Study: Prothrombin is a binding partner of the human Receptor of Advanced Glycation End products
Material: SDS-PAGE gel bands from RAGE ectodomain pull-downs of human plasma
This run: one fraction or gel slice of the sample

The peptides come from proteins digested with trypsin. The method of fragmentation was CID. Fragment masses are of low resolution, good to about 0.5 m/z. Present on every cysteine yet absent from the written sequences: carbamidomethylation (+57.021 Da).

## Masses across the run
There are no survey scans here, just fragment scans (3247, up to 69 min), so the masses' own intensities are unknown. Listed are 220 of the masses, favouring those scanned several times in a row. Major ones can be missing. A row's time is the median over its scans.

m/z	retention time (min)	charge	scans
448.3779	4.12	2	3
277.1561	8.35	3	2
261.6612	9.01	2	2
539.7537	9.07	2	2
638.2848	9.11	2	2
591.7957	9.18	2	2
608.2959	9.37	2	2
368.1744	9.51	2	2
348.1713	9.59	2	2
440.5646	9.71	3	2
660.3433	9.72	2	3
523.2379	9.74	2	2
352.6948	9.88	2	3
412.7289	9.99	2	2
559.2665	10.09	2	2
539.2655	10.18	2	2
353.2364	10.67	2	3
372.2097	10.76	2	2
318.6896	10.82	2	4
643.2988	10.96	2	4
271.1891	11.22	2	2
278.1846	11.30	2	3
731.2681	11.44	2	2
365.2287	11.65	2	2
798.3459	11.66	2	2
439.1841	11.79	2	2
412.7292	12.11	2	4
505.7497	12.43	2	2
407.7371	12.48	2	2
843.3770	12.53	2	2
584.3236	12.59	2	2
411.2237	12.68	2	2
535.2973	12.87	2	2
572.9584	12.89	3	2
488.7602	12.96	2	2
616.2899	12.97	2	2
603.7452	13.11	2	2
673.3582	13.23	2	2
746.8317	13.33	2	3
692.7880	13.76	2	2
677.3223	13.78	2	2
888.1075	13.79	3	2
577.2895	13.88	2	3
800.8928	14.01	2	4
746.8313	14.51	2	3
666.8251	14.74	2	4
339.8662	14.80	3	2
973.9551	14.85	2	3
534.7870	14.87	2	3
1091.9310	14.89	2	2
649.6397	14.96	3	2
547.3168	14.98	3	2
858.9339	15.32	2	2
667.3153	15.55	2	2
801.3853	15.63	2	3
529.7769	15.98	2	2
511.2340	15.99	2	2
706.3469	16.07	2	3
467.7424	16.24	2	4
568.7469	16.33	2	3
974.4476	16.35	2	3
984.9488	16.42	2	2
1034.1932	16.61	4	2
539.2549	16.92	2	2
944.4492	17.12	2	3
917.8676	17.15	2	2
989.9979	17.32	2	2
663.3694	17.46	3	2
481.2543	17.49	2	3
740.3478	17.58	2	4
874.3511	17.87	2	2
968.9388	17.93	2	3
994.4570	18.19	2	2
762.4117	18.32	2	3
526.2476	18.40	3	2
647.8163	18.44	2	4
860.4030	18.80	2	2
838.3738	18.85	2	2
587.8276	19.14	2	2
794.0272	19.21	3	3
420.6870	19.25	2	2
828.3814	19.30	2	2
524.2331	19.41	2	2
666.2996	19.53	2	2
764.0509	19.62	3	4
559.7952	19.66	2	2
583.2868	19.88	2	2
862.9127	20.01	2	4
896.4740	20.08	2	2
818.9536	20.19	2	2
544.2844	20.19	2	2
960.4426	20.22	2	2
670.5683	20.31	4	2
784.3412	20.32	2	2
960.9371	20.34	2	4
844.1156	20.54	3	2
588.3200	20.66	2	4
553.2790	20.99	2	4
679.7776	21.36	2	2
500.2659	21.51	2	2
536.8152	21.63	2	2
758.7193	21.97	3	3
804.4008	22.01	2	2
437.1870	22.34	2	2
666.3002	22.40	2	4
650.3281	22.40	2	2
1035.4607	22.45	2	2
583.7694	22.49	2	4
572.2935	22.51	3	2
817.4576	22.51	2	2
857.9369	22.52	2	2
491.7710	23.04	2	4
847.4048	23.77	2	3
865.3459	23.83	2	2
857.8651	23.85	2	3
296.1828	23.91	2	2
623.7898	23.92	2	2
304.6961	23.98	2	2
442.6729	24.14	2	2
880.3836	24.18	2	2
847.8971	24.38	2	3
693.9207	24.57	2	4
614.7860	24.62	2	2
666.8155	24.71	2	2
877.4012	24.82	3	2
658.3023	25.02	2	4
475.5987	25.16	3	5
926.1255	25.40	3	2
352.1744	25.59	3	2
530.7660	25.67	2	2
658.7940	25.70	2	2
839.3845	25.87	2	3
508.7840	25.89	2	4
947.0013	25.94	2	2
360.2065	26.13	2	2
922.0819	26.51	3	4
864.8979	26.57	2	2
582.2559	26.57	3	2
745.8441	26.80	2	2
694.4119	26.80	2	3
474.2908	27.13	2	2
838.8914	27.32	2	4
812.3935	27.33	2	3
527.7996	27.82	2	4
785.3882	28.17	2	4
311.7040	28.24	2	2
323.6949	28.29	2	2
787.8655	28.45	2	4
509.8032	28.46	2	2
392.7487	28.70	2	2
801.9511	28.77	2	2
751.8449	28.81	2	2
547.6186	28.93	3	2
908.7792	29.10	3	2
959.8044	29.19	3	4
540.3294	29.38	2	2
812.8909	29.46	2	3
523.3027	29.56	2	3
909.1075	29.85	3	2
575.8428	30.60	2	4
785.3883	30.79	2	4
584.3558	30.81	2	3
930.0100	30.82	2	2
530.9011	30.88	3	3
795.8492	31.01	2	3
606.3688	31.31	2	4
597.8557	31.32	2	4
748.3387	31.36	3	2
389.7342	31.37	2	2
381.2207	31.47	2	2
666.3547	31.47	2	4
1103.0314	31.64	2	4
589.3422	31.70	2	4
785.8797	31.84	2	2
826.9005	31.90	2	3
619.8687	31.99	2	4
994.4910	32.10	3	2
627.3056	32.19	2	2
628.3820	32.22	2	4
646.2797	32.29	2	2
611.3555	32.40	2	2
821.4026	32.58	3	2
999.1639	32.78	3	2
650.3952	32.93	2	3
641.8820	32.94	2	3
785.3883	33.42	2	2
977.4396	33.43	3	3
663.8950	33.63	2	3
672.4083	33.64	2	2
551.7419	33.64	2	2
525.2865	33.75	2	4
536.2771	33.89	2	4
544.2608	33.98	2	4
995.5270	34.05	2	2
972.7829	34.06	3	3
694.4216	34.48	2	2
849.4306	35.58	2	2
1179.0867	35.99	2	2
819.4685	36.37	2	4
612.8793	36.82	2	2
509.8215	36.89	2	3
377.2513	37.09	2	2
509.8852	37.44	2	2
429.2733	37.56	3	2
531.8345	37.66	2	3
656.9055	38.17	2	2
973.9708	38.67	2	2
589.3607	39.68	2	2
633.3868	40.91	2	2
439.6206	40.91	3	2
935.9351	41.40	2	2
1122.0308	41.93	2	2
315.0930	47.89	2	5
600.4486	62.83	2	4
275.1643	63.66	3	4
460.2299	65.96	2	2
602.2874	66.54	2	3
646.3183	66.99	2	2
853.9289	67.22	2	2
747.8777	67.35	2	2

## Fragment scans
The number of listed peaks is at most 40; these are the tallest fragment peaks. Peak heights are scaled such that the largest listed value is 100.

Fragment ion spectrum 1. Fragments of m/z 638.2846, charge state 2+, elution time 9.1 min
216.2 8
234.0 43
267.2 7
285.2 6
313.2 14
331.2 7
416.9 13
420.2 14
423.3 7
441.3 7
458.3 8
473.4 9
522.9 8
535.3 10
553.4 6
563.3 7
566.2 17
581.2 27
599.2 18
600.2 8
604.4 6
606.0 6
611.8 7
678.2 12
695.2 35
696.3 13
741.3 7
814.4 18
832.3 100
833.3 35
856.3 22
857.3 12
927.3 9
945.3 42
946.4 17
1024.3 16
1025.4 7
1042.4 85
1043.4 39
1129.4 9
Putative IDs:
* GSSVIHCDADSK (99%)
From: C4b-binding protein alpha chain (C4BPA, P04003)
Ions assigned:
216.2 8 y2-H2O
234.0 43 y2
267.2 7 unassigned
285.2 6 unassigned
313.2 14 b4-H2O
331.2 7 unassigned
416.9 13 y7 2+
420.2 14 y4
423.3 7 unassigned
441.3 7 unassigned
458.3 8 unassigned
473.4 9 y8 2+
522.9 8 y9 2+
535.3 10 y5
553.4 6 a6
563.3 7 b6-H2O
566.2 17 y10 2+
581.2 27 b6
599.2 18 unassigned
600.2 8 unassigned
604.4 6 unassigned
606.0 6 unassigned
611.8 7 unassigned
678.2 12 y6-NH3
695.2 35 y6
696.3 13 y6 13C
741.3 7 b7
814.4 18 unassigned
832.3 100 y7
833.3 35 y7 13C
856.3 22 b8
857.3 12 b8 13C
927.3 9 b9
945.3 42 y8
946.4 17 y8 13C
1024.3 16 b10-H2O
1025.4 7 b10-H2O 13C
1042.4 85 b10
1043.4 39 b10 13C
1129.4 9 b11

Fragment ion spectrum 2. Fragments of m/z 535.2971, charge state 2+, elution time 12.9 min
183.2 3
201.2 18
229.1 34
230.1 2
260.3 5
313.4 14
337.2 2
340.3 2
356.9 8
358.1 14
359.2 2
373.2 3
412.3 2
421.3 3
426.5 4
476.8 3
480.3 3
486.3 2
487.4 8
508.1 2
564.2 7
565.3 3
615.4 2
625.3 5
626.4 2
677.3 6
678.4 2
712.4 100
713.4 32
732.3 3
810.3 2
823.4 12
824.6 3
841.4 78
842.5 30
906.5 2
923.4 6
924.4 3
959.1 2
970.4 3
Putative IDs:
* VEEPQNLIK (99%)
From: Albumin (ALB, P02768)
Ions assigned:
183.2 3 unassigned
201.2 18 a2
229.1 34 b2
230.1 2 unassigned
260.3 5 y2
313.4 14 unassigned
337.2 2 unassigned
340.3 2 unassigned
356.9 8 y6 2+
358.1 14 b3
359.2 2 b3 13C
373.2 3 y3
412.3 2 unassigned
421.3 3 y7 2+
426.5 4 unassigned
476.8 3 unassigned
480.3 3 unassigned
486.3 2 unassigned
487.4 8 y4
508.1 2 unassigned
564.2 7 unassigned
565.3 3 unassigned
615.4 2 y5
625.3 5 unassigned
626.4 2 unassigned
677.3 6 unassigned
678.4 2 unassigned
712.4 100 y6
713.4 32 y6 13C
732.3 3 unassigned
810.3 2 b7
823.4 12 y7-H2O
824.6 3 y7-H2O 13C
841.4 78 y7
842.5 30 y7 13C
906.5 2 b8-NH3
923.4 6 b8
924.4 3 b8 13C
959.1 2 unassigned
970.4 3 y8

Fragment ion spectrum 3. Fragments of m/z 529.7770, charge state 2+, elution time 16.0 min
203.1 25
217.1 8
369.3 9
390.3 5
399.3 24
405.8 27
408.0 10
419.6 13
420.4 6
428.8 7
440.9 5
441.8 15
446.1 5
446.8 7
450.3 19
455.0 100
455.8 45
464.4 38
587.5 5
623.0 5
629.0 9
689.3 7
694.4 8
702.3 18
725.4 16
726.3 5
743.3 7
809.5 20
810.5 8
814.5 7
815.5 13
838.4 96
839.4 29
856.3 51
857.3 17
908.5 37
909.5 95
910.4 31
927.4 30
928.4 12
Putative IDs:
* ENLDRDIAL (99%)
From: Prothrombin (F2, P00734)
Ions assigned:
203.1 25 y2
217.1 8 unassigned
369.3 9 unassigned
390.3 5 unassigned
399.3 24 y7-H2O 2+
405.8 27 unassigned
408.0 10 unassigned
419.6 13 unassigned
420.4 6 unassigned
428.8 7 b7 2+
440.9 5 unassigned
441.8 15 unassigned
446.1 5 unassigned
446.8 7 unassigned
450.3 19 unassigned
455.0 100 unassigned
455.8 45 unassigned
464.4 38 b8 2+
587.5 5 unassigned
623.0 5 unassigned
629.0 9 unassigned
689.3 7 unassigned
694.4 8 unassigned
702.3 18 y6
725.4 16 b6-H2O
726.3 5 unassigned
743.3 7 b6
809.5 20 unassigned
810.5 8 unassigned
814.5 7 unassigned
815.5 13 y7
838.4 96 b7-H2O
839.4 29 b7-H2O 13C
856.3 51 b7
857.3 17 b7 13C
908.5 37 unassigned
909.5 95 b8-H2O
910.4 31 b8-H2O 13C
927.4 30 b8
928.4 12 b8 13C

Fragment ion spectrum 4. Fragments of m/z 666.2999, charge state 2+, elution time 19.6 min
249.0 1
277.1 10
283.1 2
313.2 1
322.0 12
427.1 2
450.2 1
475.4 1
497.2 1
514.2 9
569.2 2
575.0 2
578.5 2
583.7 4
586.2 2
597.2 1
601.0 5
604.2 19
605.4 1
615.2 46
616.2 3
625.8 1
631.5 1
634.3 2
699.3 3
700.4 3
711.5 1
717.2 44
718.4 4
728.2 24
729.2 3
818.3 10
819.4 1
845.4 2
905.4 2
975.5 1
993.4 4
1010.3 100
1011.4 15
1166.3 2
Putative IDs:
* SAYPGQITSNM(ox)F (99%)
From: Serine protease 1 (PRSS1, P00760, Bos taurus), a common contaminant
Ions assigned:
249.0 1 unassigned
277.1 10 unassigned
283.1 2 unassigned
313.2 1 unassigned
322.0 12 b3
427.1 2 y3
450.2 1 unassigned
475.4 1 unassigned
497.2 1 unassigned
514.2 9 y4
569.2 2 unassigned
575.0 2 unassigned
578.5 2 unassigned
583.7 4 unassigned
586.2 2 b6-H2O
597.2 1 unassigned
601.0 5 unassigned
604.2 19 b6
605.4 1 b6 13C
615.2 46 y5
616.2 3 y5 13C
625.8 1 unassigned
631.5 1 unassigned
634.3 2 unassigned
699.3 3 b7-H2O
700.4 3 unassigned
711.5 1 unassigned
717.2 44 b7
718.4 4 b7 13C
728.2 24 y6
729.2 3 y6 13C
818.3 10 b8
819.4 1 b8 13C
845.4 2 unassigned
905.4 2 b9
975.5 1 unassigned
993.4 4 y9-NH3
1010.3 100 y9
1011.4 15 y9 13C
1166.3 2 unassigned

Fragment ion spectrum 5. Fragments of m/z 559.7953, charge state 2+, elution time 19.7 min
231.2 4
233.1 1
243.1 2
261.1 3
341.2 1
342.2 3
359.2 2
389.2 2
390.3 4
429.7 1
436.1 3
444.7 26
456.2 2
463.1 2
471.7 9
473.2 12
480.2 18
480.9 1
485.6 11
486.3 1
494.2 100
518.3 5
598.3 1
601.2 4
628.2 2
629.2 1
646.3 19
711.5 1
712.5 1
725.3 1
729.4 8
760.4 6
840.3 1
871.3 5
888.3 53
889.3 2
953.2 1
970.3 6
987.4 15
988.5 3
Putative IDs:
* FLEQQNQVL (99%)
From: Keratin, type II cytoskeletal 1 (KRT1, P04264) (or a close relative), a common contaminant
Ions assigned:
231.2 4 y2
233.1 1 unassigned
243.1 2 b2-H2O
261.1 3 b2
341.2 1 unassigned
342.2 3 y3-NH3
359.2 2 y3
389.2 2 unassigned
390.3 4 b3
429.7 1 unassigned
436.1 3 unassigned
444.7 26 unassigned
456.2 2 unassigned
463.1 2 unassigned
471.7 9 unassigned
473.2 12 y4
480.2 18 unassigned
480.9 1 unassigned
485.6 11 unassigned
486.3 1 unassigned
494.2 100 unassigned
518.3 5 b4
598.3 1 unassigned
601.2 4 y5
628.2 2 unassigned
629.2 1 unassigned
646.3 19 b5
711.5 1 unassigned
712.5 1 unassigned
725.3 1 unassigned
729.4 8 y6
760.4 6 b6
840.3 1 unassigned
871.3 5 b7-NH3
888.3 53 b7
889.3 2 b7 13C
953.2 1 unassigned
970.3 6 b8-NH3
987.4 15 b8
988.5 3 b8 13C

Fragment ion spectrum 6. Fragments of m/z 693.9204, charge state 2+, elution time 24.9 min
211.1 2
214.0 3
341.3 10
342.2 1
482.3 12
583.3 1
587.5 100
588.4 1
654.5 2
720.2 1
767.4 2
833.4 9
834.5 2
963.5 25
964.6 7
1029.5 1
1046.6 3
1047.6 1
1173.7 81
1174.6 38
Putative IDs:
* NVPLPVIAELPPK (99%)
From: Immunoglobulin heavy constant mu (IGHM, P01871) (or a close relative)
Ions assigned:
211.1 2 unassigned
214.0 3 b2
341.3 10 y3
342.2 1 unassigned
482.3 12 y9 2+
583.3 1 y5
587.5 100 y11 2+
588.4 1 unassigned
654.5 2 unassigned
720.2 1 unassigned
767.4 2 unassigned
833.4 9 unassigned
834.5 2 unassigned
963.5 25 y9
964.6 7 y9 13C
1029.5 1 b10-NH3
1046.6 3 b10
1047.6 1 b10 13C
1173.7 81 y11
1174.6 38 y11 13C

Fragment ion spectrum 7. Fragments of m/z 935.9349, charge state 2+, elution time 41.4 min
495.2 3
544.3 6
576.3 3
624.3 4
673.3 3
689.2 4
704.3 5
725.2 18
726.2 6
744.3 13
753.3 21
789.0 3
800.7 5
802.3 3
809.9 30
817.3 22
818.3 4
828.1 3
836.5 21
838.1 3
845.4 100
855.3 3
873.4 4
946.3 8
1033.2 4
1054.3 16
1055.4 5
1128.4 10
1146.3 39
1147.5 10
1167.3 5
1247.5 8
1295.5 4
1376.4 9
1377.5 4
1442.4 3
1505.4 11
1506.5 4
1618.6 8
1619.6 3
Putative IDs:
* ADLEM(ox)QIESLTEELAY (99%)
From: Keratin, type I cytoskeletal 10 (KRT10, P13645) (or a close relative), a common contaminant
Ions assigned:
495.2 3 y4
544.3 6 unassigned
576.3 3 b5
624.3 4 unassigned
673.3 3 unassigned
689.2 4 unassigned
704.3 5 b6
725.2 18 y6
726.2 6 y6 13C
744.3 13 unassigned
753.3 21 unassigned
789.0 3 unassigned
800.7 5 unassigned
802.3 3 unassigned
809.9 30 unassigned
817.3 22 b7
818.3 4 b7 13C
828.1 3 unassigned
836.5 21 unassigned
838.1 3 unassigned
845.4 100 unassigned
855.3 3 unassigned
873.4 4 unassigned
946.3 8 b8
1033.2 4 b9
1054.3 16 y9
1055.4 5 y9 13C
1128.4 10 b10-H2O
1146.3 39 b10
1147.5 10 b10 13C
1167.3 5 y10
1247.5 8 b11
1295.5 4 y11
1376.4 9 b12
1377.5 4 b12 13C
1442.4 3 y12
1505.4 11 b13
1506.5 4 b13 13C
1618.6 8 b14
1619.6 3 b14 13C

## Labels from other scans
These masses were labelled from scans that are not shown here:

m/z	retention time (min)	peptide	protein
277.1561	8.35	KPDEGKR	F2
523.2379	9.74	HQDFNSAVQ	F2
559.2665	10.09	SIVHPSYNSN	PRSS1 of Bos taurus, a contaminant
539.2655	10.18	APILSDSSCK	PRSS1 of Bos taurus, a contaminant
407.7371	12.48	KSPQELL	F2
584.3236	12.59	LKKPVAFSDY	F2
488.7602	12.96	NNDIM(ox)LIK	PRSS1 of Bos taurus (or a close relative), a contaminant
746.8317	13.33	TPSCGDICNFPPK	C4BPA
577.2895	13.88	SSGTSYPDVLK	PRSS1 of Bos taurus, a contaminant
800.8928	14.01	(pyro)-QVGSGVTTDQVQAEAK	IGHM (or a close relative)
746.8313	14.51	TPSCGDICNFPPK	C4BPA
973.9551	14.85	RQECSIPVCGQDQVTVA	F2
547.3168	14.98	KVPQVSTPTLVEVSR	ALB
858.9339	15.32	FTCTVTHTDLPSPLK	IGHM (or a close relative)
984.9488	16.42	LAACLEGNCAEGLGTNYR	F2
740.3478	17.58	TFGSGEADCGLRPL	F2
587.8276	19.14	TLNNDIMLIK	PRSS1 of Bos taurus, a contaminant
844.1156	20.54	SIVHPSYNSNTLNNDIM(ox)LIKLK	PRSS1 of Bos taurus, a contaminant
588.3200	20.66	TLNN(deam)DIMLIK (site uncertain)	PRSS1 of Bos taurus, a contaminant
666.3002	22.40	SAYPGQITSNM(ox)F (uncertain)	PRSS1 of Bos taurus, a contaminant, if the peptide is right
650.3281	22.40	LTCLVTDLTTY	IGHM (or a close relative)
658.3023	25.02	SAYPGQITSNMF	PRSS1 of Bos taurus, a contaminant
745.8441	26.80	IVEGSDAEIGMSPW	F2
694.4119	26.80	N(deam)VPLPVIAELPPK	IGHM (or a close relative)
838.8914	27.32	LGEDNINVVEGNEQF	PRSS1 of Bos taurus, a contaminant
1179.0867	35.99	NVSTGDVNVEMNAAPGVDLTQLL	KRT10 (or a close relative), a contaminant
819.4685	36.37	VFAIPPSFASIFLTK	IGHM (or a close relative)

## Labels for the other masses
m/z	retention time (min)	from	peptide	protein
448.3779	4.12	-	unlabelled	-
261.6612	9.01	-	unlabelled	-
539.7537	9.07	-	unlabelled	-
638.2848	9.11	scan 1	GSSVIHCDADSK	C4BPA
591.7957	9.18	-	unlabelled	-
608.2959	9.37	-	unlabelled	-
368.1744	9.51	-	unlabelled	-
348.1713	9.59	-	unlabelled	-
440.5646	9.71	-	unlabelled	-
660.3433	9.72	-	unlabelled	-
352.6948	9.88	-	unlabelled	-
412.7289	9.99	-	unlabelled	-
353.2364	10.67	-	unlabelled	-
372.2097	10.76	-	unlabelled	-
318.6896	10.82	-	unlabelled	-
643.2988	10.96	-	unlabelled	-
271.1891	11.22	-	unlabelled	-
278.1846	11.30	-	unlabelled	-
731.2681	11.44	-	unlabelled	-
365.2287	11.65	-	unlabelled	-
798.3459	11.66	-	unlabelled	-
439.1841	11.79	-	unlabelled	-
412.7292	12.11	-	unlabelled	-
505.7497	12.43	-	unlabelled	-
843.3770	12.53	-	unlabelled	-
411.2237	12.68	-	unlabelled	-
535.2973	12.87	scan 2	VEEPQNLIK	ALB
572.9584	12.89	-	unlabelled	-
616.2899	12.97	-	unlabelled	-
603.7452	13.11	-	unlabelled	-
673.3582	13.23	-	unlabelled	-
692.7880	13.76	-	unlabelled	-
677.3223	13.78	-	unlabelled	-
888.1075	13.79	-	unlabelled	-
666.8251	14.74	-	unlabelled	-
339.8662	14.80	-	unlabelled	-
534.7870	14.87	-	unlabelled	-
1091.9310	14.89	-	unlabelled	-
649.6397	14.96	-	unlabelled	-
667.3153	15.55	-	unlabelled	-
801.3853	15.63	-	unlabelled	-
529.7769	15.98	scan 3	ENLDRDIAL	F2
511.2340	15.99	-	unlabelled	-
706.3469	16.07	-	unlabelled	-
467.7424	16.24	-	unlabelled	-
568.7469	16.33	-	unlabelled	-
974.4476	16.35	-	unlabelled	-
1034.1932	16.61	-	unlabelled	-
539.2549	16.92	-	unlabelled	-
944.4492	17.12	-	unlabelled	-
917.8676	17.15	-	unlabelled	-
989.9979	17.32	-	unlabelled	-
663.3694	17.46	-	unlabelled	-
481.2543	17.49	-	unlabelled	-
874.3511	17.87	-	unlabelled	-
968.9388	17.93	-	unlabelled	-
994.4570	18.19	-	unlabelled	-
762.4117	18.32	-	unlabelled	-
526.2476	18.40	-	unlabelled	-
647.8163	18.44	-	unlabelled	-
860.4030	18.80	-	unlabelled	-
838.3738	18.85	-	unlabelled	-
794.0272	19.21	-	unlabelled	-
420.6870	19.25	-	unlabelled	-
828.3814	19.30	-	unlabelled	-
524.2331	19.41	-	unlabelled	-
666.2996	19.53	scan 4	SAYPGQITSNM(ox)F	PRSS1 of Bos taurus, a contaminant
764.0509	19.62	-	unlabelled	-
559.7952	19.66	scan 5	FLEQQNQVL	KRT1 (or a close relative), a contaminant
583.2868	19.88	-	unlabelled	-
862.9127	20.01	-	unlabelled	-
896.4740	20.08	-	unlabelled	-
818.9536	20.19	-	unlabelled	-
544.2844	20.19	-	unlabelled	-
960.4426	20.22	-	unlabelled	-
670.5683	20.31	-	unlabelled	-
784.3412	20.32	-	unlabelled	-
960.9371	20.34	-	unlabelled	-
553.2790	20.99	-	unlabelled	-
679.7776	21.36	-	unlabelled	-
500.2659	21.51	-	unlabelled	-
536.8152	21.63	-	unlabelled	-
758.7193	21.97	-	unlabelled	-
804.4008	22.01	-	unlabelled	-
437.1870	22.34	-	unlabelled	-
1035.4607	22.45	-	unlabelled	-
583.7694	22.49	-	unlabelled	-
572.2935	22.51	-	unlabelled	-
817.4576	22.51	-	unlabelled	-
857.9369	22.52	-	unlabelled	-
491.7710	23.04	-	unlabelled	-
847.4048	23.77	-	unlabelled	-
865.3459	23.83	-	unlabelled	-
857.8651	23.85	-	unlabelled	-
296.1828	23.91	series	probably an ethoxylated polymer, in a series with steps of C2H4O	-
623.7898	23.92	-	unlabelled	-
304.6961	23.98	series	probably an ethoxylated polymer, in a series with steps of C2H4O	-
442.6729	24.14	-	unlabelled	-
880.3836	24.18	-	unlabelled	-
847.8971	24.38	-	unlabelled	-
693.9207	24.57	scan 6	NVPLPVIAELPPK	IGHM (or a close relative)
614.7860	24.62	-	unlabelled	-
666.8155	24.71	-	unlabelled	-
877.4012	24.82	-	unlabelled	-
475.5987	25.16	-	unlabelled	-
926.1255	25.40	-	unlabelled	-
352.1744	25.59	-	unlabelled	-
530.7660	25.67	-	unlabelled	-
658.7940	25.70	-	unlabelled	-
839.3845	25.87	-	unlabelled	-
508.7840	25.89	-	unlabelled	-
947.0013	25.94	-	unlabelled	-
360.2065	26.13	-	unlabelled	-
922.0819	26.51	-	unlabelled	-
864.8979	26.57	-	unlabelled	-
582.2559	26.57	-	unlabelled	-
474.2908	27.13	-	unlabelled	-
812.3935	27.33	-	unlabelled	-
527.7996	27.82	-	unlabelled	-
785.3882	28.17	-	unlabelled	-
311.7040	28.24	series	probably an ethoxylated polymer, in a series with steps of C2H4O	-
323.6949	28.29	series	probably an ethoxylated polymer, in a series with steps of C2H4O	-
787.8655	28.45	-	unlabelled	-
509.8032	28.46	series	probably an ethoxylated polymer, in a series with steps of C2H4O	-
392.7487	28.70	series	probably an ethoxylated polymer, in a series with steps of C2H4O	-
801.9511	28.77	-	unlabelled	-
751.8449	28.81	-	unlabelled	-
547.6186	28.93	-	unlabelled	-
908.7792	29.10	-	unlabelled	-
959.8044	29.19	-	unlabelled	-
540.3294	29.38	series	probably an ethoxylated polymer, in a series with steps of C2H4O	-
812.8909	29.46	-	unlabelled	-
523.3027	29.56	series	probably an ethoxylated polymer, in a series with steps of C2H4O	-
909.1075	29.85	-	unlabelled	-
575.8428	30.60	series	probably an ethoxylated polymer, in a series with steps of C2H4O	-
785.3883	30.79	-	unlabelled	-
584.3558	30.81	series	probably an ethoxylated polymer, in a series with steps of C2H4O	-
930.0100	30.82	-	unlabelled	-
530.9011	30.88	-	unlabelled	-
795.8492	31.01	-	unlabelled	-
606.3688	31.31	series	probably an ethoxylated polymer, in a series with steps of C2H4O	-
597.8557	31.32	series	probably an ethoxylated polymer, in a series with steps of C2H4O	-
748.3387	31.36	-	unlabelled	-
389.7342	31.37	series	probably an ethoxylated polymer, in a series with steps of C2H4O	-
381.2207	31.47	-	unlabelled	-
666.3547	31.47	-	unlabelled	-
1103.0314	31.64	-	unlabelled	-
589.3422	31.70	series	probably an ethoxylated polymer, in a series with steps of C2H4O	-
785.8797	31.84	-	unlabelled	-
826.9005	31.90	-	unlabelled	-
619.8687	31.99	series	probably an ethoxylated polymer, in a series with steps of C2H4O	-
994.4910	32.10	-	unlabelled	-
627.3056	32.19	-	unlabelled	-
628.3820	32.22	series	probably an ethoxylated polymer, in a series with steps of C2H4O	-
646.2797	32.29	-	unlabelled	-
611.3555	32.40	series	probably an ethoxylated polymer, in a series with steps of C2H4O	-
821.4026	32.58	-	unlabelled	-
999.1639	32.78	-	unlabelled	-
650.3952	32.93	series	probably an ethoxylated polymer, in a series with steps of C2H4O	-
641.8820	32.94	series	probably an ethoxylated polymer, in a series with steps of C2H4O	-
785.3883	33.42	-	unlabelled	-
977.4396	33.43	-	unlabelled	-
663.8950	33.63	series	probably an ethoxylated polymer, in a series with steps of C2H4O	-
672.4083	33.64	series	probably an ethoxylated polymer, in a series with steps of C2H4O	-
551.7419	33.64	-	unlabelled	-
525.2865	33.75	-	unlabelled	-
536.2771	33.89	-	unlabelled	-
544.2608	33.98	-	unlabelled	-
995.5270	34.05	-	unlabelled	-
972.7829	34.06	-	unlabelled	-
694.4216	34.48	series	probably an ethoxylated polymer, in a series with steps of C2H4O	-
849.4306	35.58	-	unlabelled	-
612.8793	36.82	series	probably an ethoxylated polymer, in a series with steps of C2H4O	-
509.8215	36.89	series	probably an ethoxylated polymer, in a series with steps of C2H4O	-
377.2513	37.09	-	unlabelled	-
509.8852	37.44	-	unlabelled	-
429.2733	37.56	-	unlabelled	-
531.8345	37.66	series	probably an ethoxylated polymer, in a series with steps of C2H4O	-
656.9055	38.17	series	probably an ethoxylated polymer, in a series with steps of C2H4O	-
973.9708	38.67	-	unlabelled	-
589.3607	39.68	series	probably an ethoxylated polymer, in a series with steps of C2H4O	-
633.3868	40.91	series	probably an ethoxylated polymer, in a series with steps of C2H4O	-
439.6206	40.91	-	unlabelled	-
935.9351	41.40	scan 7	ADLEM(ox)QIESLTEELAY	KRT10 (or a close relative), a contaminant
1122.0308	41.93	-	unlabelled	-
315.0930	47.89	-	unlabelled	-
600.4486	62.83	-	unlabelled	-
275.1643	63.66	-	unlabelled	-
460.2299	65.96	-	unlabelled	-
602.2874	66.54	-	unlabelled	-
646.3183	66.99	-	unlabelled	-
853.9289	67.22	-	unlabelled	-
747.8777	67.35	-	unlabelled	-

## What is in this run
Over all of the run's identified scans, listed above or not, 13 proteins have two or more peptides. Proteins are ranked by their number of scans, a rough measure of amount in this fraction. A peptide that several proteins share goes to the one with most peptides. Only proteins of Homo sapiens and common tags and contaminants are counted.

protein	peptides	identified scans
Prothrombin (F2, P00734)	45	102
Serine protease 1 (PRSS1, P00760, Bos taurus), a common contaminant	32	102
Immunoglobulin heavy constant mu (IGHM, P01871)	29	85
C4b-binding protein alpha chain (C4BPA, P04003)	18	45
Keratin, type II cytoskeletal 1 (KRT1, P04264), a common contaminant	14	25
Complement C4-A (C4A, P0C0L4) (or a close relative)	14	24
Vitamin K-dependent protein S (PROS1, P07225)	10	22
Albumin (ALB, P02768)	10	19
Keratin, type I cytoskeletal 10 (KRT10, P13645), a common contaminant	9	17
Keratin, type II cytoskeletal 2 epidermal (KRT2, P35908), a common contaminant	5	8
Chymotrypsinogen A (P00766, Bos taurus), a common contaminant	4	6
Advanced glycosylation end product-specific receptor (AGER, Q15109)	2	4
Albumin (ALB, P02769, Bos taurus), a common contaminant	2	2